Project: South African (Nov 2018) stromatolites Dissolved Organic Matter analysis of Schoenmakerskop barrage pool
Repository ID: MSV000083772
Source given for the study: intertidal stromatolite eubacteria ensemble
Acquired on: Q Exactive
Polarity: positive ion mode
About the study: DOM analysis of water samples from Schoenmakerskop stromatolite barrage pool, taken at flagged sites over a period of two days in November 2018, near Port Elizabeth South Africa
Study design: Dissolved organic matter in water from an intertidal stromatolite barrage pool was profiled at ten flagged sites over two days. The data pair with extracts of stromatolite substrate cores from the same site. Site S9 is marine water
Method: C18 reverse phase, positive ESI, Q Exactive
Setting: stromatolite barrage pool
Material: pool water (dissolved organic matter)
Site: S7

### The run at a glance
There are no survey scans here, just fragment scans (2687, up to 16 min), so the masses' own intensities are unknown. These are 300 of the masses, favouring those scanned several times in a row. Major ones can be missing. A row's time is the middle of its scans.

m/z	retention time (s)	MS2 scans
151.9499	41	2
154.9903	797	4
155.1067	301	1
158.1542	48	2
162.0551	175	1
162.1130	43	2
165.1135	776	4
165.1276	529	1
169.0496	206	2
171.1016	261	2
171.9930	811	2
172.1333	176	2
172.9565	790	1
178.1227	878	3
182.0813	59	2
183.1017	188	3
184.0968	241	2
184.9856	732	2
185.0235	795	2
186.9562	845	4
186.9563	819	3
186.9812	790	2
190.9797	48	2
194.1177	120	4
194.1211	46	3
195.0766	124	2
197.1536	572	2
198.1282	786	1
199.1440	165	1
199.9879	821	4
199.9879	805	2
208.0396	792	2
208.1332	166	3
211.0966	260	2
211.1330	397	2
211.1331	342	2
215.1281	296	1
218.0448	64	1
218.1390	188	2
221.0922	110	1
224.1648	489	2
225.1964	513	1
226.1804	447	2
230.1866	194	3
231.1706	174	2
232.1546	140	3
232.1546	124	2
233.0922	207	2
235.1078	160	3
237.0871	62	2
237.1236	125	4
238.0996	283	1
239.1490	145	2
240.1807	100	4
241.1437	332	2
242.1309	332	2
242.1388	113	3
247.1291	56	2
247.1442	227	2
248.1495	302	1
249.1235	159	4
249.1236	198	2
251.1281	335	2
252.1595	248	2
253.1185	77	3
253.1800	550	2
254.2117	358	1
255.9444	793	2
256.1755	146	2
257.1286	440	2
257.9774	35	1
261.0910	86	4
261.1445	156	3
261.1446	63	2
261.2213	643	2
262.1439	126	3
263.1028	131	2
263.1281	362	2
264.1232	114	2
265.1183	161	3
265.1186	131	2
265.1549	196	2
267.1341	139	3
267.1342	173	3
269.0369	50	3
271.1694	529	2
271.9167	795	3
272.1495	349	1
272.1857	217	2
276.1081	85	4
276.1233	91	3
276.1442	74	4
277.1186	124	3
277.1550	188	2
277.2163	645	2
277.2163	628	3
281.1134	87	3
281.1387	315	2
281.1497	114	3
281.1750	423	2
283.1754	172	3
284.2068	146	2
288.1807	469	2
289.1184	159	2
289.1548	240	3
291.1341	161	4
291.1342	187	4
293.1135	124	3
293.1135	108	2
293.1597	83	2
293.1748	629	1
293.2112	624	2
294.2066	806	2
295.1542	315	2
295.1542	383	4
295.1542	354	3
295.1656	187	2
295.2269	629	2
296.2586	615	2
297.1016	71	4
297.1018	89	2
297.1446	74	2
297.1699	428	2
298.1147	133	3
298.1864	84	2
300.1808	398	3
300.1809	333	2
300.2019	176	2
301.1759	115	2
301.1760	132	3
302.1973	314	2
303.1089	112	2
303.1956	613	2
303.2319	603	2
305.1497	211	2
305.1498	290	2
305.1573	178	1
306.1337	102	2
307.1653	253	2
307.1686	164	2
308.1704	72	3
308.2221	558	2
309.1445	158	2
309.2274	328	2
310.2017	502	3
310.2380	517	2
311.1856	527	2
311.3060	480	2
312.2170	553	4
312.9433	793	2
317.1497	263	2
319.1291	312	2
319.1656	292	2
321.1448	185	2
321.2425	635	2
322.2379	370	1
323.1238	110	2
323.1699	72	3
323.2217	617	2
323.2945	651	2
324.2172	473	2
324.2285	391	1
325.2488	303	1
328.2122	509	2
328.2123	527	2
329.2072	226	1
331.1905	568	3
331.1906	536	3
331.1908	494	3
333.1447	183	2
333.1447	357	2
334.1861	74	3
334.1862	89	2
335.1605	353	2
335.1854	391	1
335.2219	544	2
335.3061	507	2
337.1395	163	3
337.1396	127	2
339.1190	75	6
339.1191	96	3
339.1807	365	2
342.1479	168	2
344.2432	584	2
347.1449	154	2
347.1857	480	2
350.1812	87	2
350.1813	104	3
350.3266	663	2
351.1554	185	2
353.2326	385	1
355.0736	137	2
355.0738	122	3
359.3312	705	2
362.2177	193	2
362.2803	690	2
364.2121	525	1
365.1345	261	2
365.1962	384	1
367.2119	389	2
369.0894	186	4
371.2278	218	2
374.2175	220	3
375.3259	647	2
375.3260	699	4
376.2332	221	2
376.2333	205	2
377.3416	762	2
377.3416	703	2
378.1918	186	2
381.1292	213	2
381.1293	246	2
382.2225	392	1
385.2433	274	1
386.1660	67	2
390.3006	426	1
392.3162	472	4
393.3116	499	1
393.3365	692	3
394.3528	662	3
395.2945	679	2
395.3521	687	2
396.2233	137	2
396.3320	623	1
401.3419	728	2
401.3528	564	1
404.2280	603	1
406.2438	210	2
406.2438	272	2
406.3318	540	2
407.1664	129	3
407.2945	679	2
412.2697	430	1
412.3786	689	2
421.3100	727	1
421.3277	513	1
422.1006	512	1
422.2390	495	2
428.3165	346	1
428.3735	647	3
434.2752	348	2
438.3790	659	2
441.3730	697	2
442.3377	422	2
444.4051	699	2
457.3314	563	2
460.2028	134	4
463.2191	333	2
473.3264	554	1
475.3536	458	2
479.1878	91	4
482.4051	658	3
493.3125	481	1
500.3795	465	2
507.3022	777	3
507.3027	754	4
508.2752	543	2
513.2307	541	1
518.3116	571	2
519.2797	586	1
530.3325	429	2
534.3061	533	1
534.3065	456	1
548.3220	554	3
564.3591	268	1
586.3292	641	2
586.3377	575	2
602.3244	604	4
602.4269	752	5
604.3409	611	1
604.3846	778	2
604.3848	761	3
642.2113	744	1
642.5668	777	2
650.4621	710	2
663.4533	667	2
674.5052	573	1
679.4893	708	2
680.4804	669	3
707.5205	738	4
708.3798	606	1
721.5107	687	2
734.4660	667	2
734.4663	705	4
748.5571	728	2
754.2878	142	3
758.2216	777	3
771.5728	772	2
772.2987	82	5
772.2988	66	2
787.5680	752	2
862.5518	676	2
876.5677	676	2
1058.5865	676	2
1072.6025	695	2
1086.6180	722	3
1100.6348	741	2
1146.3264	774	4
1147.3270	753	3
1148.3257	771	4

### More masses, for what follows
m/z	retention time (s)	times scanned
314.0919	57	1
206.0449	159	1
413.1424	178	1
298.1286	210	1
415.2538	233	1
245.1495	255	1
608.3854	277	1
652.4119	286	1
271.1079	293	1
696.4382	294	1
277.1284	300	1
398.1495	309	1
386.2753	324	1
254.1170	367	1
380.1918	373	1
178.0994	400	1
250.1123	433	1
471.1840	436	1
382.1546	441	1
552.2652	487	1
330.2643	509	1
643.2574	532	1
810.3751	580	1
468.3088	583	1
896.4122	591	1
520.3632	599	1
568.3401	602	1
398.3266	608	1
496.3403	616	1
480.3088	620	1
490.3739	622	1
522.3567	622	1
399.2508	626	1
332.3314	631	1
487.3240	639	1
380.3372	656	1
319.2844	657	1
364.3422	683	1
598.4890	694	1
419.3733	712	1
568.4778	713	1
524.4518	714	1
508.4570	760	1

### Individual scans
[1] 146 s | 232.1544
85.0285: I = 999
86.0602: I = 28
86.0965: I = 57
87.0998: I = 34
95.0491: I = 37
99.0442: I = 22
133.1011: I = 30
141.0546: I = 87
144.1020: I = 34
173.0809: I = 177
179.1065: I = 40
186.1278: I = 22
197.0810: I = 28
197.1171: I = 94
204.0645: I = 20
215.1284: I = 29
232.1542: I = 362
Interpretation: [M+H]+ of CAR 4:0, C11H21NO4 (rule-based lipid annotation).
Peak formulas, by exact mass: 85.0285 = C4H5O2+ (loss of C7H17NO2); 86.0965 = C5H12N+ (loss of C6H10O4); 173.0809 = C8H13O4+ (loss of C3H9N); 197.1171 = C11H17O3+ (loss of H2O + NH3); 232.1542 = precursor

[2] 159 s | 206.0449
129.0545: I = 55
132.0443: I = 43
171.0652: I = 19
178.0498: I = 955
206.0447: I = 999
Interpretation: [M+H]+ of C10H7NO4; best candidate, uncertain: xanthurenic acid, O=C(O)c1cc(O)c2cccc(O)c2n1. Estimated probability 0.58. Likely class: Quinolines and derivatives.
Peak formulas, by exact mass: 132.0443 = C8H6NO+ (loss of C2H2O3); 178.0498 = C9H8NO3+ (loss of CO); 206.0447 = precursor
Structure candidates for C10H7NO4 [M+H]+, most likely first: xanthurenic acid, O=C(O)c1cc(O)c2cccc(O)c2n1: 58%; 6-hydroxykynurenic acid, O=C(O)c1cc(=O)c2cc(O)ccc2[nH]1: 5%; none of these: 37%

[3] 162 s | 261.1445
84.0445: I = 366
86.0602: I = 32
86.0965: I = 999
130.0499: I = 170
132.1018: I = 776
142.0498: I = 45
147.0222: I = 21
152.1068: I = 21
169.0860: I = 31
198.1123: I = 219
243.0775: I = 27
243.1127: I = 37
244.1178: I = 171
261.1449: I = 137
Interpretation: gamma-Glutamylleucine, C11H20N2O5, [M+H]+, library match (level 2). SMILES CC(C)CC(NC(=O)CCC(N)C(=O)O)C(=O)O No standard was run, so an isomer is possible.
Peak formulas, by exact mass: 84.0445 = C4H6NO+ (loss of C7H15NO4); 86.0602 = C4H8NO+ (loss of C7H13NO4); 86.0965 = C5H12N+ (loss of C6H9NO5); 130.0499 = C5H8NO3+ (loss of C6H13NO2); 132.1018 = C6H14NO2+ (loss of C5H7NO3); 142.0498 = C6H8NO3+ (loss of C5H13NO2); 152.1068 = C9H14NO+ (loss of C2H7NO4); 169.0860 = C9H13O3+ (loss of C2H8N2O2); 198.1123 = C10H16NO3+ (loss of CH5NO2); 244.1178 = C11H18NO5+ (loss of NH3); 261.1449 = precursor

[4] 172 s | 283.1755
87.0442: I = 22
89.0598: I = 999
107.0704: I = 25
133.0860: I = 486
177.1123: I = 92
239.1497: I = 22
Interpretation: Neutral formula C12H26O7 ([M+H]+); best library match Hexaethylene glycol, SMILES OCCOCCOCCOCCOCCOCCO. Class: Organooxygen compounds.
Peak formulas, by exact mass: 87.0442 = C4H7O2+; 89.0598 = C4H9O2+ (loss of C8H18O5); 177.1123 = C8H17O4+ (loss of C4H10O3); 239.1497 = C10H23O6+ (loss of C2H4O)

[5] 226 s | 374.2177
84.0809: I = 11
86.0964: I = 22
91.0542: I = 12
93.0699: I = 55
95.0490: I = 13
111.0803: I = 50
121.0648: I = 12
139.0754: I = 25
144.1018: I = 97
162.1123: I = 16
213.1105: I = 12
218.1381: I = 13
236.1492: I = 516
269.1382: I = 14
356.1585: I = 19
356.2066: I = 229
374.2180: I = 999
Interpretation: Tentatively the lipid LDGTS 8:2;O (C18H31NO7, [M+H]+). Estimated probability 0.54.
Peak formulas, by exact mass: 86.0964 = C5H12N+; 93.0699 = C7H9+; 111.0803 = C7H11O+; 139.0754 = C8H11O2+; 144.1018 = C7H14NO2+; 236.1492 = C10H22NO5+ (loss of C8H10O2); 356.2066 = C18H30NO6+ (loss of H2O); 374.2180 = precursor

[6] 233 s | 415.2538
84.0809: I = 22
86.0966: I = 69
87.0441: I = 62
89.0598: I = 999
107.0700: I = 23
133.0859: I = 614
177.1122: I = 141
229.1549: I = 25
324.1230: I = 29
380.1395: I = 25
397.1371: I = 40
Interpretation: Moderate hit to Nonaethylene glycol, OCCOCCOCCOCCOCCOCCOCCOCCOCCO; C18H38O10 as [M+H]+. The formula is firmer than the structure.
Peak formulas, by exact mass: 87.0441 = C4H7O2+; 89.0598 = C4H9O2+; 107.0700 = C4H11O3+; 177.1122 = C8H17O4+

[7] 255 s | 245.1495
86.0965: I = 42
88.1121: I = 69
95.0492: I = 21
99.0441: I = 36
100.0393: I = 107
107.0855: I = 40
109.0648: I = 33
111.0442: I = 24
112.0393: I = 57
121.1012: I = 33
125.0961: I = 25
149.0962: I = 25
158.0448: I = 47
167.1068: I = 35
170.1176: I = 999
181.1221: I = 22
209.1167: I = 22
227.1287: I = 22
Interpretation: Tentatively 2-[[4-oxo-4-(pentylamino)butanoyl]amino]acetic acid, CCCCCNC(=O)CCC(=O)NCC(=O)O or a related isomer (C11H20N2O4, [M+H]+). Estimated probability 0.50.
Peak formulas, by exact mass: 86.0965 = C5H12N+ (loss of C6H9NO4); 88.1121 = C5H14N+ (loss of C6H7NO4); 100.0393 = C4H6NO2+ (loss of C7H15NO2); 107.0855 = C8H11+ (loss of C3H10N2O4); 112.0393 = C5H6NO2+ (loss of C6H15NO2); 158.0448 = C6H8NO4+ (loss of C5H13N); 170.1176 = C9H16NO2+ (loss of C2H5NO2)

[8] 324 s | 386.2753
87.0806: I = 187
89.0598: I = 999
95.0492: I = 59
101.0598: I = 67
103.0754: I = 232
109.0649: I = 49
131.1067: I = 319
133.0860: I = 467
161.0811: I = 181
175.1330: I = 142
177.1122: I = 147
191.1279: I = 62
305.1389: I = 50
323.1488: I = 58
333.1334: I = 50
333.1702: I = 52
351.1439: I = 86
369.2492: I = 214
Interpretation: [M+NH4]+ of C17H36O8; best candidate, uncertain: CCCOCCOCCOCCOCCOCCOCCOCCO. Estimated probability 0.59. Likely class: Organooxygen compounds.
Peak formulas, by exact mass: 87.0806 = C5H11O+; 89.0598 = C4H9O2+; 95.0492 = C6H7O+; 101.0598 = C5H9O2+; 103.0754 = C5H11O2+; 109.0649 = C7H9O+; 131.1067 = C7H15O2+; 161.0811 = C7H13O4+; 175.1330 = C9H19O3+; 177.1122 = C8H17O4+; 191.1279 = C9H19O4+; 369.2492 = C17H37O8+ (loss of NH3)
Structure candidates for C17H36O8 [M+NH4]+, most likely first: CCCOCCOCCOCCOCCOCCOCCOCCO: 59%; CC(C)OCCOCCOCCOCCOCCOCCOCCO: 6%; none of these: 35%

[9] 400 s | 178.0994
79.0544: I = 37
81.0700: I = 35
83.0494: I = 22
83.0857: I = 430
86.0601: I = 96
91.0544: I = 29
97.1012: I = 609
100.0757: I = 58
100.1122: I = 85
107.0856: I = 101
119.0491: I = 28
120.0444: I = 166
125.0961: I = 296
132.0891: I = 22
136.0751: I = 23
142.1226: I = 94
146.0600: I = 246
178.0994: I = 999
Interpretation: [M+H]+ of C8H16ClNO; best candidate, uncertain: 8-chlorooctanamide, NC(=O)CCCCCCCCl. Estimated probability 0.53.
Peak formulas, by exact mass: 79.0544 = C6H7+; 81.0700 = C6H9+; 83.0857 = C6H11+ (loss of C2H6ClNO); 86.0601 = C4H8NO+ (loss of C4H9Cl); 97.1012 = C7H13+ (loss of CH4ClNO); 100.0757 = C5H10NO+ (loss of C3H7Cl); 100.1122 = C6H14N+ (loss of C2H3ClO); 142.1226 = C8H16NO+ (loss of HCl); 178.0994 = precursor
Structure candidates for C8H16ClNO [M+H]+, most likely first: 8-chlorooctanamide, NC(=O)CCCCCCCCl: 53%; none of these: 47%

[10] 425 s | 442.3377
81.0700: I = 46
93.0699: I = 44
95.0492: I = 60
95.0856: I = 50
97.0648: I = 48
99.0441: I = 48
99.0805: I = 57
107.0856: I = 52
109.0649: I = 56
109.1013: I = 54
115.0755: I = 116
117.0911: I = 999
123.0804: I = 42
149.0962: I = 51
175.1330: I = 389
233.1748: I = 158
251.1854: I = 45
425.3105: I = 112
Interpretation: [M+NH4]+ of C21H44O8; probably PPG (7), CC(O)COC(C)COC(C)COC(C)COC(C)COC(C)COC(C)CO or a near isomer. Estimated probability 0.79. Likely class: Organooxygen compounds.
Peak formulas, by exact mass: 81.0700 = C6H9+; 93.0699 = C7H9+; 95.0492 = C6H7O+; 95.0856 = C7H11+; 97.0648 = C6H9O+; 99.0441 = C5H7O2+; 99.0805 = C6H11O+; 107.0856 = C8H11+; 109.0649 = C7H9O+; 109.1013 = C8H13+; 115.0755 = C6H11O2+; 117.0911 = C6H13O2+; 149.0962 = C10H13O+; 175.1330 = C9H19O3+; 233.1748 = C12H25O4+; 251.1854 = C12H27O5+ (loss of C9H21NO3); 425.3105 = C21H45O8+ (loss of NH3)
Structure candidates for C21H44O8 [M+NH4]+, most likely first: PPG (7), CC(O)COC(C)COC(C)COC(C)COC(C)COC(C)COC(C)CO: 44%; OCCCOCCCOCCCOCCCOCCCOCCCOCCCO: 10%; CC(O)COCC(C)OCC(C)OCC(C)OCC(C)OCC(C)OCC(C)O: 7%; none of these: 39%

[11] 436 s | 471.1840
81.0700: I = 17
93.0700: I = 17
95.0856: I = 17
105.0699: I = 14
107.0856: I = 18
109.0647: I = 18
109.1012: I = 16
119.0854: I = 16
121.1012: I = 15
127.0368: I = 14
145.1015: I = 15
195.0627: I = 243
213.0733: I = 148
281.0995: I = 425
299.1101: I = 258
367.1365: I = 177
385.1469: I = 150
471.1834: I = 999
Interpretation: [M+Na]+ of C20H32O11, probably CC(O)CC(=O)OC(C)CC(=O)OC(C)CC(=O)OC(C)CC(=O)OC(C)CC(=O)O. Estimated probability 0.76. Likely class: Carboxylic acids and derivatives.
Peak formulas, by exact mass: 95.0856 = C7H11+; 107.0856 = C8H11+; 109.0647 = C7H9O+; 195.0627 = C8H12NaO4+; 213.0733 = C8H14NaO5+; 281.0995 = C12H18NaO6+ (loss of C8H14O5); 299.1101 = C12H20NaO7+ (loss of C8H12O4); 367.1365 = C16H24NaO8+ (loss of C4H8O3); 385.1469 = C16H26NaO9+ (loss of C4H6O2); 471.1834 = precursor
Structure candidates for C20H32O11 [M+Na]+, most likely first: CC(O)CC(=O)OC(C)CC(=O)OC(C)CC(=O)OC(C)CC(=O)OC(C)CC(=O)O: 76%; none of these: 24%

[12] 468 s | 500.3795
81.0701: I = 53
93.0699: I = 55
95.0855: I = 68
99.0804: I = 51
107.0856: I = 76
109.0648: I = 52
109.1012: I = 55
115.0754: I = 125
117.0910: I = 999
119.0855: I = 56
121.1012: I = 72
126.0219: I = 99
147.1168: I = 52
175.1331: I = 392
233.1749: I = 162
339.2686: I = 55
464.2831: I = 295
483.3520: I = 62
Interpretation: [M+NH4]+ of C24H50O9; probably PPG (8), CC(O)COC(C)COC(C)COC(C)COC(C)COC(C)COC(C)COC(C)CO or a near isomer. Estimated probability 0.81. Likely class: Organooxygen compounds.
Peak formulas, by exact mass: 81.0701 = C6H9+; 93.0699 = C7H9+; 95.0855 = C7H11+; 99.0804 = C6H11O+; 107.0856 = C8H11+; 109.0648 = C7H9O+; 109.1012 = C8H13+; 115.0754 = C6H11O2+; 117.0910 = C6H13O2+; 119.0855 = C9H11+; 147.1168 = C11H15+; 175.1331 = C9H19O3+; 233.1749 = C12H25O4+; 483.3520 = C24H51O9+ (loss of NH3)
Structure candidates for C24H50O9 [M+NH4]+, most likely first: PPG (8), CC(O)COC(C)COC(C)COC(C)COC(C)COC(C)COC(C)COC(C)CO: 21%; none of these: 79%

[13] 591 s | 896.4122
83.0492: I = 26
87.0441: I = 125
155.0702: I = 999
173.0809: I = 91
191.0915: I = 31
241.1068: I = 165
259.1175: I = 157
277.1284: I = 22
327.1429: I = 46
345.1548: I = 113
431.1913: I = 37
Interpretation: [M+NH4]+ of C40H62O21, probably CC(O)CC(=O)OC(C)CC(=O)OC(C)CC(=O)OC(C)CC(=O)OC(C)CC(=O)OC(C)CC(=O)OC(C)CC(=O)OC(C)CC(=O)OC(C)CC(=O)OC(C)CC(=O)O. Estimated probability 0.70. Likely class: Carboxylic acids and derivatives.
Peak formulas, by exact mass: 87.0441 = C4H7O2+; 155.0702 = C8H11O3+; 173.0809 = C8H13O4+; 241.1068 = C12H17O5+; 259.1175 = C12H19O6+; 327.1429 = C16H23O7+; 345.1548 = C16H25O8+
Structure candidates for C40H62O21 [M+NH4]+, most likely first: CC(O)CC(=O)OC(C)CC(=O)OC(C)CC(=O)OC(C)CC(=O)OC(C)CC(=O)OC(C)CC(=O)OC(C)CC(=O)OC(C)CC(=O)OC(C)CC(=O)OC(C)CC(=O)O: 70%; none of these: 30%

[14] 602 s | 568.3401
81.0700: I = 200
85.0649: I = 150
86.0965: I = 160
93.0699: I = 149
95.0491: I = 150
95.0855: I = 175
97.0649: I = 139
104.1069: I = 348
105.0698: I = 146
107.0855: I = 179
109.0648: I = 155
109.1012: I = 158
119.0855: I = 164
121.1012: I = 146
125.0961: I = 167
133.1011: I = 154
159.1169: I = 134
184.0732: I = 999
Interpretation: lysophosphatidylcholine; LPC 22:6; C30H50NO7P; [M+H]+.
Peak formulas, by exact mass: 81.0700 = C6H9+; 85.0649 = C5H9O+; 86.0965 = C5H12N+; 93.0699 = C7H9+; 95.0491 = C6H7O+; 95.0855 = C7H11+; 97.0649 = C6H9O+; 104.1069 = C5H14NO+; 105.0698 = C8H9+; 107.0855 = C8H11+; 109.0648 = C7H9O+; 109.1012 = C8H13+; 119.0855 = C9H11+; 125.0961 = C8H13O+; 159.1169 = C12H15+; 184.0732 = C5H15NO4P+

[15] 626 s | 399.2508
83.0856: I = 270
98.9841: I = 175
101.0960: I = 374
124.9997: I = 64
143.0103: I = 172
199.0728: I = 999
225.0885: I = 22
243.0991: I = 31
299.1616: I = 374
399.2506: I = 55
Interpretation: [M+H]+ of Tri(butoxyethyl)phosphate (C18H39O7P); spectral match. CCCCOCCOP(=O)(OCCOCCCC)OCCOCCCC. Belongs to Organic acids and derivatives / Organic phosphoric acids and derivatives.
Peak formulas, by exact mass: 83.0856 = C6H11+; 98.9841 = H4O4P+; 101.0960 = C6H13O+; 124.9997 = C2H6O4P+; 143.0103 = C2H8O5P+; 199.0728 = C6H16O5P+; 225.0885 = C8H18O5P+ (loss of C10H22O2); 243.0991 = C8H20O6P+ (loss of C10H20O); 299.1616 = C12H28O6P+ (loss of C6H12O); 399.2506 = precursor

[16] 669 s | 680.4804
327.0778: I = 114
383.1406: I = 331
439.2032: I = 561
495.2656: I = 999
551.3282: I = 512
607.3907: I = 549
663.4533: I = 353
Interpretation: [M+NH4]+ of C42H63O4P, probably Tris(2,4-di-tert-butylphenyl)phosphate, CC(C)(C)c1ccc(OP(=O)(Oc2ccc(C(C)(C)C)cc2C(C)(C)C)Oc2ccc(C(C)(C)C)cc2C(C)(C)C)c(C(C)(C)C)c1. Estimated probability 0.84. Likely class: Organic phosphoric acids and derivatives.
Peak formulas, by exact mass: 327.0778 = C18H16O4P+; 383.1406 = C22H24O4P+; 439.2032 = C26H32O4P+; 495.2656 = C30H40O4P+ (loss of C12H27N); 551.3282 = C34H48O4P+ (loss of C8H19N); 607.3907 = C38H56O4P+ (loss of C4H11N); 663.4533 = C42H64O4P+ (loss of NH3)
Structure candidates for C42H63O4P [M+NH4]+, most likely first: Tris(2,4-di-tert-butylphenyl)phosphate, CC(C)(C)c1ccc(OP(=O)(Oc2ccc(C(C)(C)C)cc2C(C)(C)C)Oc2ccc(C(C)(C)C)cc2C(C)(C)C)c(C(C)(C)C)c1: 84%; none of these: 16%

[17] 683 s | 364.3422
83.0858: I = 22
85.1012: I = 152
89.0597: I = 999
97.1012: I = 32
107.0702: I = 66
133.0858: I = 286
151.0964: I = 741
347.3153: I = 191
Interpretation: Tentatively 2-[2-(2-tetradecoxyethoxy)ethoxy]ethanol, CCCCCCCCCCCCCCOCCOCCOCCO or a related isomer (C20H42O4, [M+NH4]+). Estimated probability 0.61. Likely class: Organooxygen compounds.
Peak formulas, by exact mass: 85.1012 = C6H13+; 107.0702 = C4H11O3+; 151.0964 = C6H15O4+; 347.3153 = C20H43O4+ (loss of NH3)

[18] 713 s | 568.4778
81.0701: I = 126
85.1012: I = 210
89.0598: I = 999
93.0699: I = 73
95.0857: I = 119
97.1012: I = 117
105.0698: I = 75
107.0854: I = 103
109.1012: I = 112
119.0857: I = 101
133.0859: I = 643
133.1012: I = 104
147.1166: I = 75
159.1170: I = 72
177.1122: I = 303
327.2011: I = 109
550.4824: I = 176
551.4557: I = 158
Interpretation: Tentatively CCCCCCCCCCCCCCCCOCCOCCOCCOCCOCCOCCOCCO or a related isomer (C30H62O8, [M+NH4]+). Estimated probability 0.52. Likely class: Organooxygen compounds.
Peak formulas, by exact mass: 81.0701 = C6H9+; 85.1012 = C6H13+; 93.0699 = C7H9+; 95.0857 = C7H11+; 97.1012 = C7H13+; 105.0698 = C8H9+; 107.0854 = C8H11+; 109.1012 = C8H13+; 119.0857 = C9H11+; 147.1166 = C11H15+; 159.1170 = C12H15+; 327.2011 = C14H31O8+
Structure candidates for C30H62O8 [M+NH4]+, most likely first: CCCCCCCCCCCCCCCCOCCOCCOCCOCCOCCOCCOCCO: 43%; none of these: 57%

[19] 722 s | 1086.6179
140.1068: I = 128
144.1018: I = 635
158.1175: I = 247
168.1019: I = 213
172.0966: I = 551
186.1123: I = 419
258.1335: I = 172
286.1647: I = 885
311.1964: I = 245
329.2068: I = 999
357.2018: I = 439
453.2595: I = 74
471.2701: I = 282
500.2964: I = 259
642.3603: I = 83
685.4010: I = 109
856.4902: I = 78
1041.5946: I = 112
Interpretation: Tentatively CCC1NC(=O)C(C)OC(=O)C(C(C)C)NC(=O)C(C(C)C)OC(=O)C(C(C)C)NC(=O)C(C)OC(=O)C(C(C)C)NC(=O)C(C(C)C)OC(=O)C(C(C)C)NC(=O)C(C)OC(=O)C(C)NC(=O)C(C(C)C)OC1=O or a related isomer (C51H84N6O18, [M+NH4]+). Estimated probability 0.51. Likely class: Peptidomimetics.
Peak formulas, by exact mass: 140.1068 = C8H14NO+; 144.1018 = C7H14NO2+; 158.1175 = C8H16NO2+; 168.1019 = C9H14NO2+; 172.0966 = C8H14NO3+; 186.1123 = C9H16NO3+; 258.1335 = C12H20NO5+; 286.1647 = C14H24NO5+; 311.1964 = C16H27N2O4+; 329.2068 = C16H29N2O5+; 357.2018 = C17H29N2O6+; 1041.5946 = C50H85N6O17+ (loss of CH3NO)

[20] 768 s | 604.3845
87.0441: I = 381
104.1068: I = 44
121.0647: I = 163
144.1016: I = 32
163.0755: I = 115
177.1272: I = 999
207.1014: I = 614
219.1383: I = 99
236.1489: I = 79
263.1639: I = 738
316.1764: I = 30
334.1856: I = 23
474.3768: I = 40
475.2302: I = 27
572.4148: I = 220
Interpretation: [M+NH4]+ of C34H50O8, probably Cc1cc(CCC(=O)OCCOCCOCCOC(=O)CCc2cc(C)c(O)c(C(C)(C)C)c2)cc(C(C)(C)C)c1O. Estimated probability 0.83.
Peak formulas, by exact mass: 87.0441 = C4H7O2+; 121.0647 = C8H9O+; 163.0755 = C10H11O2+; 177.1272 = C12H17O+; 207.1014 = C12H15O3+; 219.1383 = C14H19O2+; 236.1489 = C10H22NO5+; 263.1639 = C16H23O3+
Structure candidates for C34H50O8 [M+NH4]+, most likely first: Cc1cc(CCC(=O)OCCOCCOCCOC(=O)CCc2cc(C)c(O)c(C(C)(C)C)c2)cc(C(C)(C)C)c1O: 83%; none of these: 17%

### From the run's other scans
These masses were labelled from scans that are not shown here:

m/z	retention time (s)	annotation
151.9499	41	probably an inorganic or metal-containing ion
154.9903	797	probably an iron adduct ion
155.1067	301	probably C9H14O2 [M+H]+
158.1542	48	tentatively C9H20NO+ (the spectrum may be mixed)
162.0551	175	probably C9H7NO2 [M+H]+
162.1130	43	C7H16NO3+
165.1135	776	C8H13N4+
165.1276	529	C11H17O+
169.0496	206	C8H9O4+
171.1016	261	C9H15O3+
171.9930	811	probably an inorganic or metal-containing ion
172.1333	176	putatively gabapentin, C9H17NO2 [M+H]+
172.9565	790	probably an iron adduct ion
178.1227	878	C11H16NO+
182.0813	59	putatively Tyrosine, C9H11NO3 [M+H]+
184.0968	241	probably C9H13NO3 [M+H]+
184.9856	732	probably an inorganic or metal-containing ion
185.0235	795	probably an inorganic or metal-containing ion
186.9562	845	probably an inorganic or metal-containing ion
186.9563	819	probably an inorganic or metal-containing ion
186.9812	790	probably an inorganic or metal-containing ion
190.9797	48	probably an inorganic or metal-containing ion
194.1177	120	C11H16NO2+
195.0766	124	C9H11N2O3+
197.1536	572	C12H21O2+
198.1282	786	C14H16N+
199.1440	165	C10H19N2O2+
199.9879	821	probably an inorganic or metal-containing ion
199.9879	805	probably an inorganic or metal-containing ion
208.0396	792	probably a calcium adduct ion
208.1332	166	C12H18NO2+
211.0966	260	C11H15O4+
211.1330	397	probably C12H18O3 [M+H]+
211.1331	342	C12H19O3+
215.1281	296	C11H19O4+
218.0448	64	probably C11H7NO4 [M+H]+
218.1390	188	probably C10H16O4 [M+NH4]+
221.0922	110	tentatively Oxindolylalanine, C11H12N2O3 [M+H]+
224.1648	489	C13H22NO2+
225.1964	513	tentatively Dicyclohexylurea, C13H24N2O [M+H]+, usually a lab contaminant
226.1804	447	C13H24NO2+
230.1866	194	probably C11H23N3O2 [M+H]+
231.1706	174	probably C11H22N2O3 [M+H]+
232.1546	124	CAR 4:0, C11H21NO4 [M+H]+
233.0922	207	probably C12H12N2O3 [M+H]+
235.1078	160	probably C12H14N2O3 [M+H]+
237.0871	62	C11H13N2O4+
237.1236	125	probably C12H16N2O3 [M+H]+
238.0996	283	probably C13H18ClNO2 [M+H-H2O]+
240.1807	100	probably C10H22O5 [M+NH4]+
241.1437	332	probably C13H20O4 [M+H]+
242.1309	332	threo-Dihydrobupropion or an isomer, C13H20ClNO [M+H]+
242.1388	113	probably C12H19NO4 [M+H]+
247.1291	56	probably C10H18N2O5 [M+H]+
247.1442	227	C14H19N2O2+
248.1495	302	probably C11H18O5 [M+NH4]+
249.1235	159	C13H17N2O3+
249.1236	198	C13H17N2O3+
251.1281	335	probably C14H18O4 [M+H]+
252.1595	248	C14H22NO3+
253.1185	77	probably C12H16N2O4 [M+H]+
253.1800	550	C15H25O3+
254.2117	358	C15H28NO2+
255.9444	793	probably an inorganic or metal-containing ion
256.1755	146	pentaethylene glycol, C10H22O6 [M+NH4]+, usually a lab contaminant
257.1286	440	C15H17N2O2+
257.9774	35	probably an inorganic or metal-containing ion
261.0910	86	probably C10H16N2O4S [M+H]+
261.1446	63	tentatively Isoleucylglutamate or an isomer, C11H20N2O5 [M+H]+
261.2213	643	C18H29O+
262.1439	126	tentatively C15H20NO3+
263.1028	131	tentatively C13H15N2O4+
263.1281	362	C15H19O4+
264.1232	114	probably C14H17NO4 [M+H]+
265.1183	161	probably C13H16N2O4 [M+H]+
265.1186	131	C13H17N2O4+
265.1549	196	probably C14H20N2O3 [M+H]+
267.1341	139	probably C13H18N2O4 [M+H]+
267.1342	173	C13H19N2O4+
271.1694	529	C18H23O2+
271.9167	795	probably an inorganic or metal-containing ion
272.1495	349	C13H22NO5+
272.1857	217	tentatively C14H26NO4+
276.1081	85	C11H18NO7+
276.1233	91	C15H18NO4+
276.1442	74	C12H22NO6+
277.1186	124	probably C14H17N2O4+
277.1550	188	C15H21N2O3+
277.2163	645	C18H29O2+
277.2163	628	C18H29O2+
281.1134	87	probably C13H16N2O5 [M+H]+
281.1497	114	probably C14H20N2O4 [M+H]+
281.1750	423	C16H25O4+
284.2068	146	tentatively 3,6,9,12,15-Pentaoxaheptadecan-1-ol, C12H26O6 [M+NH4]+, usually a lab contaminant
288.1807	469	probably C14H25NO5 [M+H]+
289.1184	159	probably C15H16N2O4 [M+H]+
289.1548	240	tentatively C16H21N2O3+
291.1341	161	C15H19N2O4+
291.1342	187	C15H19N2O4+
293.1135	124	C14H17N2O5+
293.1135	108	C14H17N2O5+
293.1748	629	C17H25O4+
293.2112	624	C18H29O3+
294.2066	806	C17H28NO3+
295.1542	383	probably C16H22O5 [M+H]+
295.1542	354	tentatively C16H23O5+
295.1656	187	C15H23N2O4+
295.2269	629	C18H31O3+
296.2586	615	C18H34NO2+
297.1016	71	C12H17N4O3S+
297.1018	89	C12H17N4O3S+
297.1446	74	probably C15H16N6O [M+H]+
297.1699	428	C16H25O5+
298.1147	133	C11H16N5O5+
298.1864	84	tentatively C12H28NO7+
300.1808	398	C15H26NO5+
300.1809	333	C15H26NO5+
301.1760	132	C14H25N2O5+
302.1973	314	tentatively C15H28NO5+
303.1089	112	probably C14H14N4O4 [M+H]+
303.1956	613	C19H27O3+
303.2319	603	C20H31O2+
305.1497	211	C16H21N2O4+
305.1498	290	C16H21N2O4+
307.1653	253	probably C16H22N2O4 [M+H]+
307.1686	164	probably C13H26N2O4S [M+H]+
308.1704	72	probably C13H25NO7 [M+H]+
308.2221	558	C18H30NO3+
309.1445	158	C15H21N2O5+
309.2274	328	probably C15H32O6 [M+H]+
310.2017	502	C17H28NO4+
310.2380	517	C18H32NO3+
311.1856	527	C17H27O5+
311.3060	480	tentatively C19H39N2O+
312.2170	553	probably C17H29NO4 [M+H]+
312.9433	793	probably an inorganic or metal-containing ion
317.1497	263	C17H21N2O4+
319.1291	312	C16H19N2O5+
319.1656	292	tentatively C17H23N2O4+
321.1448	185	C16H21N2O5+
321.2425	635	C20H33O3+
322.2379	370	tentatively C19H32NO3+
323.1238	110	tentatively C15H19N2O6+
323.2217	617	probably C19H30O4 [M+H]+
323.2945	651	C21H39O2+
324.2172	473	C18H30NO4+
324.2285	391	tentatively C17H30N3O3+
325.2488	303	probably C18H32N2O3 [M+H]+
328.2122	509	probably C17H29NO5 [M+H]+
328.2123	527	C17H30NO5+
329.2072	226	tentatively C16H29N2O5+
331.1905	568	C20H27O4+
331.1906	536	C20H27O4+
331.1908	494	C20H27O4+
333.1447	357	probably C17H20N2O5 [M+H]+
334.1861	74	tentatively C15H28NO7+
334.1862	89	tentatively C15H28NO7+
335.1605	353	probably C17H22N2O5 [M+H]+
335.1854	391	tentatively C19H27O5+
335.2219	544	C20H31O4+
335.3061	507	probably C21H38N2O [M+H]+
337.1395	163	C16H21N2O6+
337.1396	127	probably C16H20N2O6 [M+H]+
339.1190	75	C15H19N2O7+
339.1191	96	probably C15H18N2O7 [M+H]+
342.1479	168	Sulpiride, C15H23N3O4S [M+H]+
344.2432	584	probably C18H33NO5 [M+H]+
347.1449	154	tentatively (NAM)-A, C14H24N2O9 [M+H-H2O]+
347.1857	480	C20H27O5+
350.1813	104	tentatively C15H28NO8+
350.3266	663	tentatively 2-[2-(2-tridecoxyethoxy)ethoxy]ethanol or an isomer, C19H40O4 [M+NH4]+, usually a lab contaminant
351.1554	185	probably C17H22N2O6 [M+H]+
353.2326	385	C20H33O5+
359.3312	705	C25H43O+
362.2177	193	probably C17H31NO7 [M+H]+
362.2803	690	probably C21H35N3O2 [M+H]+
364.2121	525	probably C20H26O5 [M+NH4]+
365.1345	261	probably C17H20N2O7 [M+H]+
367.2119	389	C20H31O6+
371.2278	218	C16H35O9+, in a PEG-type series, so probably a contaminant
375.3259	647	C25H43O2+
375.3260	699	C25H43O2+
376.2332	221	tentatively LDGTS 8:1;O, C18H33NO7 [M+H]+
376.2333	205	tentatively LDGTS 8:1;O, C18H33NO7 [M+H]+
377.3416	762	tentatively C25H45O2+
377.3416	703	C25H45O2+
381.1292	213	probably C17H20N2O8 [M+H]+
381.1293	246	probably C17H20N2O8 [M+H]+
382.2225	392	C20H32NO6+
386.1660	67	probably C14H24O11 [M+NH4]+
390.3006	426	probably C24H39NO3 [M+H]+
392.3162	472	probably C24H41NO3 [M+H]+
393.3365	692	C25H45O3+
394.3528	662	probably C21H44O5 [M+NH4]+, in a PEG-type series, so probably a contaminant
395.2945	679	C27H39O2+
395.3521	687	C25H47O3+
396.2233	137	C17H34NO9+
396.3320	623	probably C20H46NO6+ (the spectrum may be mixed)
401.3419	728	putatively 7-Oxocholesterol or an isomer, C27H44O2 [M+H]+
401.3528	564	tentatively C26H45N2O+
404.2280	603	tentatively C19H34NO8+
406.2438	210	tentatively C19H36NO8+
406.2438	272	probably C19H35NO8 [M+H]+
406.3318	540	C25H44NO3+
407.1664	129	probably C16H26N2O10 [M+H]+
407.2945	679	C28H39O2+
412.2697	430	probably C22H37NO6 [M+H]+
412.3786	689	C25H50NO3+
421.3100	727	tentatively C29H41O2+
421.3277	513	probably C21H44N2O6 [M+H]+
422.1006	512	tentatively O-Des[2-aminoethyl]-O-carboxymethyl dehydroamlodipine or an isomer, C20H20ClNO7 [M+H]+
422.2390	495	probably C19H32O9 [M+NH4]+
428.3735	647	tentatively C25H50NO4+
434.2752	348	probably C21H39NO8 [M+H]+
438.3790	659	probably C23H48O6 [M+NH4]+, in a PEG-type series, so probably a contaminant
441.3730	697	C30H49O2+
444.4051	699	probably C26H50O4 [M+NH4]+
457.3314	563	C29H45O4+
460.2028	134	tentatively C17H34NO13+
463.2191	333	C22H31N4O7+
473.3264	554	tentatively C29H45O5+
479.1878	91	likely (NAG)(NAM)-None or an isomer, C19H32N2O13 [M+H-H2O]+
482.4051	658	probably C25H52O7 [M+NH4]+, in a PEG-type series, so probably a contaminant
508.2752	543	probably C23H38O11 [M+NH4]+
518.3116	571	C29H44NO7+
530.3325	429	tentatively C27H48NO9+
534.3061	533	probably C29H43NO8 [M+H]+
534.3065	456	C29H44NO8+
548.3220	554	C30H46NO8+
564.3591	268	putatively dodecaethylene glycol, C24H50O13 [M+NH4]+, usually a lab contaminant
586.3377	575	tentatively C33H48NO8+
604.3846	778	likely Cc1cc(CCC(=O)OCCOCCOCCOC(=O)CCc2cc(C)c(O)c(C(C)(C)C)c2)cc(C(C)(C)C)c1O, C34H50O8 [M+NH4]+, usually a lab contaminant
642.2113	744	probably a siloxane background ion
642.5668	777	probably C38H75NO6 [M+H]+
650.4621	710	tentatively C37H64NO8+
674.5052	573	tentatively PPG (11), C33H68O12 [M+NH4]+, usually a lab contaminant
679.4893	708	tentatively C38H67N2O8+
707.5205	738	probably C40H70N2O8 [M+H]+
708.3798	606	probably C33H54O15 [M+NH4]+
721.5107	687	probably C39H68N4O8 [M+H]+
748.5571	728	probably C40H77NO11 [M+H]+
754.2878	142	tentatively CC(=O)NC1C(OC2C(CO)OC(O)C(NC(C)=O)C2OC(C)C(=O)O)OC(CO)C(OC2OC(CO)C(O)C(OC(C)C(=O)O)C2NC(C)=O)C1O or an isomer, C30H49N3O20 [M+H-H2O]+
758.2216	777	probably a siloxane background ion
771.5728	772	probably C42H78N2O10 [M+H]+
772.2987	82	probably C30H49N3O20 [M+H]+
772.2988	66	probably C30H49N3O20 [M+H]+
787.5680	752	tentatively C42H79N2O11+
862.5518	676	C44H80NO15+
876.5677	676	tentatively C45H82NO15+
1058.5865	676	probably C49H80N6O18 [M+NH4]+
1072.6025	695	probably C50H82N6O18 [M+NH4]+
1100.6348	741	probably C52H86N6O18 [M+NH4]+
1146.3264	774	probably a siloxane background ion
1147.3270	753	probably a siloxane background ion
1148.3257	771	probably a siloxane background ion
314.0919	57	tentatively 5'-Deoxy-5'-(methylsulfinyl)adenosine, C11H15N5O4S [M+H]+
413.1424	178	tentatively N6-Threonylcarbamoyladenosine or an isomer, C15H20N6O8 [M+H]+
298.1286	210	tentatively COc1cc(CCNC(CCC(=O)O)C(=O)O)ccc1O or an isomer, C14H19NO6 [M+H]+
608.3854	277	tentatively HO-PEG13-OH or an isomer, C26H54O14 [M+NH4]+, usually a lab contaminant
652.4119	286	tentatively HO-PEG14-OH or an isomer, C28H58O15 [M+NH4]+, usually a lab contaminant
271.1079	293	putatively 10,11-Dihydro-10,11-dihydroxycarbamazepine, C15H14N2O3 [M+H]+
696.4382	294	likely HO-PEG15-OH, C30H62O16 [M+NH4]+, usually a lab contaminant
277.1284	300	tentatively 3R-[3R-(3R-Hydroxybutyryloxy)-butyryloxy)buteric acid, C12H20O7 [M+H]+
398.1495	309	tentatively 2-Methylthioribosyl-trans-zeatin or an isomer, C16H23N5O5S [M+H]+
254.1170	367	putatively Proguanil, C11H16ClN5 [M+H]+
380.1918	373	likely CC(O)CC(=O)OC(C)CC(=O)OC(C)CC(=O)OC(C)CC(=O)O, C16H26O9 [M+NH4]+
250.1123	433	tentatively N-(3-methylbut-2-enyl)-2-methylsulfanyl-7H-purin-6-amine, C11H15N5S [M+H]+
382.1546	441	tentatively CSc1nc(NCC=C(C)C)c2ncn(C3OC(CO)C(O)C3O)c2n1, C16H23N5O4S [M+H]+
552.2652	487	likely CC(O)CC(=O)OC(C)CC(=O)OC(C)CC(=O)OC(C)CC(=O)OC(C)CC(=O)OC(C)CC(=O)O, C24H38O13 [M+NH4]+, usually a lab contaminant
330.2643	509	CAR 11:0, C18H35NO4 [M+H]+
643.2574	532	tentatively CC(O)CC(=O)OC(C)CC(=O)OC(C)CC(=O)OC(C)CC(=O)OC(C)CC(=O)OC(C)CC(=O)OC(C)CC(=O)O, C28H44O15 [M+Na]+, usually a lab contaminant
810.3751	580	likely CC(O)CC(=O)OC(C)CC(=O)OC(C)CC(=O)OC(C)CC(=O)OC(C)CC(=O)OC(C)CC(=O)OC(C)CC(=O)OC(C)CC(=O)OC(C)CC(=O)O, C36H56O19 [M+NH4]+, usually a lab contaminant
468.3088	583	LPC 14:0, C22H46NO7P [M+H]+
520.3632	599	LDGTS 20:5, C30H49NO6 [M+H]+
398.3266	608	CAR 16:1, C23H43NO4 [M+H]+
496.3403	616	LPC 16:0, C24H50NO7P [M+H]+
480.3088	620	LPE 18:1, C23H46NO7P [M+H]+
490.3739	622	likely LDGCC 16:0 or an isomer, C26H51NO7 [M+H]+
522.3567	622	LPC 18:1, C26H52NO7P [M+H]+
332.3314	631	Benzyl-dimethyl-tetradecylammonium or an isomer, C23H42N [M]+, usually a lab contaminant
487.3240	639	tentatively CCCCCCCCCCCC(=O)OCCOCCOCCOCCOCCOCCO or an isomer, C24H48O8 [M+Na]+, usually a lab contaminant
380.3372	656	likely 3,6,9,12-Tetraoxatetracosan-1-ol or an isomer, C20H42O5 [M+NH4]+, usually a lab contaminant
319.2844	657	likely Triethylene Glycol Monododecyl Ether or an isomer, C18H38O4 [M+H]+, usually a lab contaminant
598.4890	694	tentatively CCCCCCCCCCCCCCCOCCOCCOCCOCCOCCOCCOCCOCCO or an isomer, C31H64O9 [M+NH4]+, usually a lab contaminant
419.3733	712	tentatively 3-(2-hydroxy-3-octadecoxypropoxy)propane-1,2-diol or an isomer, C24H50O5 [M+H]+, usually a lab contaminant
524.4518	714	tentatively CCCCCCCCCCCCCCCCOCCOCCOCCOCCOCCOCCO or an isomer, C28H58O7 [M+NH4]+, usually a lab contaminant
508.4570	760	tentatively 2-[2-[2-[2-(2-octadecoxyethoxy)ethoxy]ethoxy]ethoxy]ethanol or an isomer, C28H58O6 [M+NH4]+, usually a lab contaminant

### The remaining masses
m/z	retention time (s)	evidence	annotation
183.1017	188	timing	probably [M+H-H2O]+ of the molecule that gives 218.1390 (C10H16O4)
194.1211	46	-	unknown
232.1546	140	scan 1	CAR 4:0, C11H21NO4 [M+H]+
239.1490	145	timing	probably [M+H]+ of the molecule that gives 256.1755 (pentaethylene glycol), usually a lab contaminant
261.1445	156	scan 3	putatively gamma-Glutamylleucine or an isomer, C11H20N2O5 [M+H]+
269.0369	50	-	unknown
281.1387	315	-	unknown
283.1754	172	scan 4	putatively Hexaethylene glycol, C12H26O7 [M+H]+, usually a lab contaminant
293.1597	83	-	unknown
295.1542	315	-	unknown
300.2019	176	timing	probably [M+NH4]+ of the molecule that gives 283.1754 (putatively Hexaethylene glycol), usually a lab contaminant
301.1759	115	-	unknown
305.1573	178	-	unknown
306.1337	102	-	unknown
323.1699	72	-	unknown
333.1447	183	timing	probably [M+H-H2O]+ of the molecule that gives 351.1554 (C17H22N2O6)
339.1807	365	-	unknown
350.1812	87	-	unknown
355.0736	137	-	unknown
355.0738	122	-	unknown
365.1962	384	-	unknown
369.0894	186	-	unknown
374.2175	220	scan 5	tentatively LDGTS 8:2;O, C18H31NO7 [M+H]+
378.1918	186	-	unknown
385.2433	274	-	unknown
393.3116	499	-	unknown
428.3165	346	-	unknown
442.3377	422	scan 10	likely PPG (7) or an isomer, C21H44O8 [M+NH4]+, usually a lab contaminant
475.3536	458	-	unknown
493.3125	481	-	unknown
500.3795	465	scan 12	likely PPG (8) or an isomer, C24H50O9 [M+NH4]+, usually a lab contaminant
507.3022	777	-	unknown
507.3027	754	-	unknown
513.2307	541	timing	probably [M+Na]+ of the molecule that gives 508.2752 (C23H38O11)
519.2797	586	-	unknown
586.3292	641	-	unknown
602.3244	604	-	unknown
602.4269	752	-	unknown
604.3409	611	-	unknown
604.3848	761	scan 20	likely Cc1cc(CCC(=O)OCCOCCOCCOC(=O)CCc2cc(C)c(O)c(C(C)(C)C)c2)cc(C(C)(C)C)c1O, C34H50O8 [M+NH4]+, usually a lab contaminant
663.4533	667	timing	probably [M+H]+ of the molecule that gives 680.4804 (likely Tris(2,4-di-tert-butylphenyl)phosphate), usually a lab contaminant
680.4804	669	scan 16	likely Tris(2,4-di-tert-butylphenyl)phosphate, C42H63O4P [M+NH4]+, usually a lab contaminant
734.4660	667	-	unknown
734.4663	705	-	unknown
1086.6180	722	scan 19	tentatively CCC1NC(=O)C(C)OC(=O)C(C(C)C)NC(=O)C(C(C)C)OC(=O)C(C(C)C)NC(=O)C(C)OC(=O)C(C(C)C)NC(=O)C(C(C)C)OC(=O)C(C(C)C)NC(=O)C(C)OC(=O)C(C)NC(=O)C(C(C)C)OC1=O or an isomer, C51H84N6O18 [M+NH4]+
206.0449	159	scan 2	tentatively xanthurenic acid, C10H7NO4 [M+H]+
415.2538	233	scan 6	tentatively Nonaethylene glycol or an isomer, C18H38O10 [M+H]+, usually a lab contaminant
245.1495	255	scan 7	tentatively 2-[[4-oxo-4-(pentylamino)butanoyl]amino]acetic acid or an isomer, C11H20N2O4 [M+H]+
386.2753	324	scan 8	tentatively CCCOCCOCCOCCOCCOCCOCCOCCO, C17H36O8 [M+NH4]+, usually a lab contaminant
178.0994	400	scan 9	tentatively 8-chlorooctanamide, C8H16ClNO [M+H]+
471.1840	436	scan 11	likely CC(O)CC(=O)OC(C)CC(=O)OC(C)CC(=O)OC(C)CC(=O)OC(C)CC(=O)O, C20H32O11 [M+Na]+
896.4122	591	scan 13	likely CC(O)CC(=O)OC(C)CC(=O)OC(C)CC(=O)OC(C)CC(=O)OC(C)CC(=O)OC(C)CC(=O)OC(C)CC(=O)OC(C)CC(=O)OC(C)CC(=O)OC(C)CC(=O)O, C40H62O21 [M+NH4]+
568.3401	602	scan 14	LPC 22:6, C30H50NO7P [M+H]+
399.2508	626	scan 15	putatively Tri(butoxyethyl)phosphate, C18H39O7P [M+H]+, usually a lab contaminant
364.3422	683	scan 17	tentatively 2-[2-(2-tetradecoxyethoxy)ethoxy]ethanol or an isomer, C20H42O4 [M+NH4]+, usually a lab contaminant
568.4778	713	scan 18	tentatively CCCCCCCCCCCCCCCCOCCOCCOCCOCCOCCOCCOCCO or an isomer, C30H62O8 [M+NH4]+, usually a lab contaminant

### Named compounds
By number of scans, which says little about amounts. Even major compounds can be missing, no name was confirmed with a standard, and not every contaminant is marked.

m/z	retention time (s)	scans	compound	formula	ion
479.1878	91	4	likely (NAG)(NAM)-None or an isomer	C19H32N2O13	[M+H-H2O]+
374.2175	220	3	tentatively LDGTS 8:2;O	C18H31NO7	[M+H]+
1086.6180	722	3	tentatively CCC1NC(=O)C(C)OC(=O)C(C(C)C)NC(=O)C(C(C)C)OC(=O)C(C(C)C)NC(=O)C(C)OC(=O)C(C(C)C)NC(=O)C(C(C)C)OC(=O)C(C(C)C)NC(=O)C(C)OC(=O)C(C)NC(=O)C(C(C)C)OC1=O or an isomer	C51H84N6O18	[M+NH4]+
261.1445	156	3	putatively gamma-Glutamylleucine or an isomer	C11H20N2O5	[M+H]+
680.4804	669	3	likely Tris(2,4-di-tert-butylphenyl)phosphate, usually a lab contaminant	C42H63O4P	[M+NH4]+
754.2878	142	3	tentatively CC(=O)NC1C(OC2C(CO)OC(O)C(NC(C)=O)C2OC(C)C(=O)O)OC(CO)C(OC2OC(CO)C(O)C(OC(C)C(=O)O)C2NC(C)=O)C1O or an isomer	C30H49N3O20	[M+H-H2O]+
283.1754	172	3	putatively Hexaethylene glycol, usually a lab contaminant	C12H26O7	[M+H]+
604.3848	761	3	likely Cc1cc(CCC(=O)OCCOCCOCCOC(=O)CCc2cc(C)c(O)c(C(C)(C)C)c2)cc(C(C)(C)C)c1O, usually a lab contaminant	C34H50O8	[M+NH4]+
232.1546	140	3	CAR 4:0	C11H21NO4	[M+H]+
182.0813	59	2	putatively Tyrosine	C9H11NO3	[M+H]+
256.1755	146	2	pentaethylene glycol, usually a lab contaminant	C10H22O6	[M+NH4]+
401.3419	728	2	putatively 7-Oxocholesterol or an isomer	C27H44O2	[M+H]+
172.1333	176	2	putatively gabapentin	C9H17NO2	[M+H]+
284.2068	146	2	tentatively 3,6,9,12,15-Pentaoxaheptadecan-1-ol, usually a lab contaminant	C12H26O6	[M+NH4]+
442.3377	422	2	likely PPG (7) or an isomer, usually a lab contaminant	C21H44O8	[M+NH4]+
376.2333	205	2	tentatively LDGTS 8:1;O	C18H33NO7	[M+H]+
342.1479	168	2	Sulpiride	C15H23N3O4S	[M+H]+
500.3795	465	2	likely PPG (8) or an isomer, usually a lab contaminant	C24H50O9	[M+NH4]+
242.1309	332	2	threo-Dihydrobupropion or an isomer	C13H20ClNO	[M+H]+
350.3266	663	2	tentatively 2-[2-(2-tridecoxyethoxy)ethoxy]ethanol or an isomer, usually a lab contaminant	C19H40O4	[M+NH4]+
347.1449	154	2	tentatively (NAM)-A	C14H24N2O9	[M+H-H2O]+
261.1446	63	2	tentatively Isoleucylglutamate or an isomer	C11H20N2O5	[M+H]+
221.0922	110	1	tentatively Oxindolylalanine	C11H12N2O3	[M+H]+
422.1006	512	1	tentatively O-Des[2-aminoethyl]-O-carboxymethyl dehydroamlodipine or an isomer	C20H20ClNO7	[M+H]+
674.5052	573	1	tentatively PPG (11), usually a lab contaminant	C33H68O12	[M+NH4]+
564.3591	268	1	putatively dodecaethylene glycol, usually a lab contaminant	C24H50O13	[M+NH4]+
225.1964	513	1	tentatively Dicyclohexylurea, usually a lab contaminant	C13H24N2O	[M+H]+
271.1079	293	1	putatively 10,11-Dihydro-10,11-dihydroxycarbamazepine	C15H14N2O3	[M+H]+
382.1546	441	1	tentatively CSc1nc(NCC=C(C)C)c2ncn(C3OC(CO)C(O)C3O)c2n1	C16H23N5O4S	[M+H]+
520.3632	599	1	LDGTS 20:5	C30H49NO6	[M+H]+
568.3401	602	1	LPC 22:6	C30H50NO7P	[M+H]+
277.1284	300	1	tentatively 3R-[3R-(3R-Hydroxybutyryloxy)-butyryloxy)buteric acid	C12H20O7	[M+H]+
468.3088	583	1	LPC 14:0	C22H46NO7P	[M+H]+
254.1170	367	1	putatively Proguanil	C11H16ClN5	[M+H]+
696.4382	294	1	likely HO-PEG15-OH, usually a lab contaminant	C30H62O16	[M+NH4]+
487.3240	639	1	tentatively CCCCCCCCCCCC(=O)OCCOCCOCCOCCOCCOCCO or an isomer, usually a lab contaminant	C24H48O8	[M+Na]+
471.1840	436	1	likely CC(O)CC(=O)OC(C)CC(=O)OC(C)CC(=O)OC(C)CC(=O)OC(C)CC(=O)O	C20H32O11	[M+Na]+
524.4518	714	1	tentatively CCCCCCCCCCCCCCCCOCCOCCOCCOCCOCCOCCO or an isomer, usually a lab contaminant	C28H58O7	[M+NH4]+
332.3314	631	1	Benzyl-dimethyl-tetradecylammonium or an isomer, usually a lab contaminant	C23H42N	[M]+
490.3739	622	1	likely LDGCC 16:0 or an isomer	C26H51NO7	[M+H]+
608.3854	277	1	tentatively HO-PEG13-OH or an isomer, usually a lab contaminant	C26H54O14	[M+NH4]+
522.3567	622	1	LPC 18:1	C26H52NO7P	[M+H]+
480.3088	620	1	LPE 18:1	C23H46NO7P	[M+H]+
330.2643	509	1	CAR 11:0	C18H35NO4	[M+H]+
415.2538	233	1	tentatively Nonaethylene glycol or an isomer, usually a lab contaminant	C18H38O10	[M+H]+
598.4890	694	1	tentatively CCCCCCCCCCCCCCCOCCOCCOCCOCCOCCOCCOCCOCCO or an isomer, usually a lab contaminant	C31H64O9	[M+NH4]+
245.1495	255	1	tentatively 2-[[4-oxo-4-(pentylamino)butanoyl]amino]acetic acid or an isomer	C11H20N2O4	[M+H]+
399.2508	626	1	putatively Tri(butoxyethyl)phosphate, usually a lab contaminant	C18H39O7P	[M+H]+
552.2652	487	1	likely CC(O)CC(=O)OC(C)CC(=O)OC(C)CC(=O)OC(C)CC(=O)OC(C)CC(=O)OC(C)CC(=O)O, usually a lab contaminant	C24H38O13	[M+NH4]+
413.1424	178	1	tentatively N6-Threonylcarbamoyladenosine or an isomer	C15H20N6O8	[M+H]+
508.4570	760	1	tentatively 2-[2-[2-[2-(2-octadecoxyethoxy)ethoxy]ethoxy]ethoxy]ethanol or an isomer, usually a lab contaminant	C28H58O6	[M+NH4]+
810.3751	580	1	likely CC(O)CC(=O)OC(C)CC(=O)OC(C)CC(=O)OC(C)CC(=O)OC(C)CC(=O)OC(C)CC(=O)OC(C)CC(=O)OC(C)CC(=O)OC(C)CC(=O)O, usually a lab contaminant	C36H56O19	[M+NH4]+
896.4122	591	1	likely CC(O)CC(=O)OC(C)CC(=O)OC(C)CC(=O)OC(C)CC(=O)OC(C)CC(=O)OC(C)CC(=O)OC(C)CC(=O)OC(C)CC(=O)OC(C)CC(=O)OC(C)CC(=O)O	C40H62O21	[M+NH4]+
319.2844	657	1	likely Triethylene Glycol Monododecyl Ether or an isomer, usually a lab contaminant	C18H38O4	[M+H]+
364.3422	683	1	tentatively 2-[2-(2-tetradecoxyethoxy)ethoxy]ethanol or an isomer, usually a lab contaminant	C20H42O4	[M+NH4]+
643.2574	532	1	tentatively CC(O)CC(=O)OC(C)CC(=O)OC(C)CC(=O)OC(C)CC(=O)OC(C)CC(=O)OC(C)CC(=O)OC(C)CC(=O)O, usually a lab contaminant	C28H44O15	[M+Na]+
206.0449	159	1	tentatively xanthurenic acid	C10H7NO4	[M+H]+
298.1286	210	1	tentatively COc1cc(CCNC(CCC(=O)O)C(=O)O)ccc1O or an isomer	C14H19NO6	[M+H]+
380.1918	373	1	likely CC(O)CC(=O)OC(C)CC(=O)OC(C)CC(=O)OC(C)CC(=O)O	C16H26O9	[M+NH4]+
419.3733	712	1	tentatively 3-(2-hydroxy-3-octadecoxypropoxy)propane-1,2-diol or an isomer, usually a lab contaminant	C24H50O5	[M+H]+
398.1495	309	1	tentatively 2-Methylthioribosyl-trans-zeatin or an isomer	C16H23N5O5S	[M+H]+
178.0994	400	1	tentatively 8-chlorooctanamide	C8H16ClNO	[M+H]+
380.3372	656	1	likely 3,6,9,12-Tetraoxatetracosan-1-ol or an isomer, usually a lab contaminant	C20H42O5	[M+NH4]+
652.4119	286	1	tentatively HO-PEG14-OH or an isomer, usually a lab contaminant	C28H58O15	[M+NH4]+
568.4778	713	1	tentatively CCCCCCCCCCCCCCCCOCCOCCOCCOCCOCCOCCOCCO or an isomer, usually a lab contaminant	C30H62O8	[M+NH4]+
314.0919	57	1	tentatively 5'-Deoxy-5'-(methylsulfinyl)adenosine	C11H15N5O4S	[M+H]+
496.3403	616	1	LPC 16:0	C24H50NO7P	[M+H]+
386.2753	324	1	tentatively CCCOCCOCCOCCOCCOCCOCCOCCO, usually a lab contaminant	C17H36O8	[M+NH4]+
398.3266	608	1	CAR 16:1	C23H43NO4	[M+H]+
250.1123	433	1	tentatively N-(3-methylbut-2-enyl)-2-methylsulfanyl-7H-purin-6-amine	C11H15N5S	[M+H]+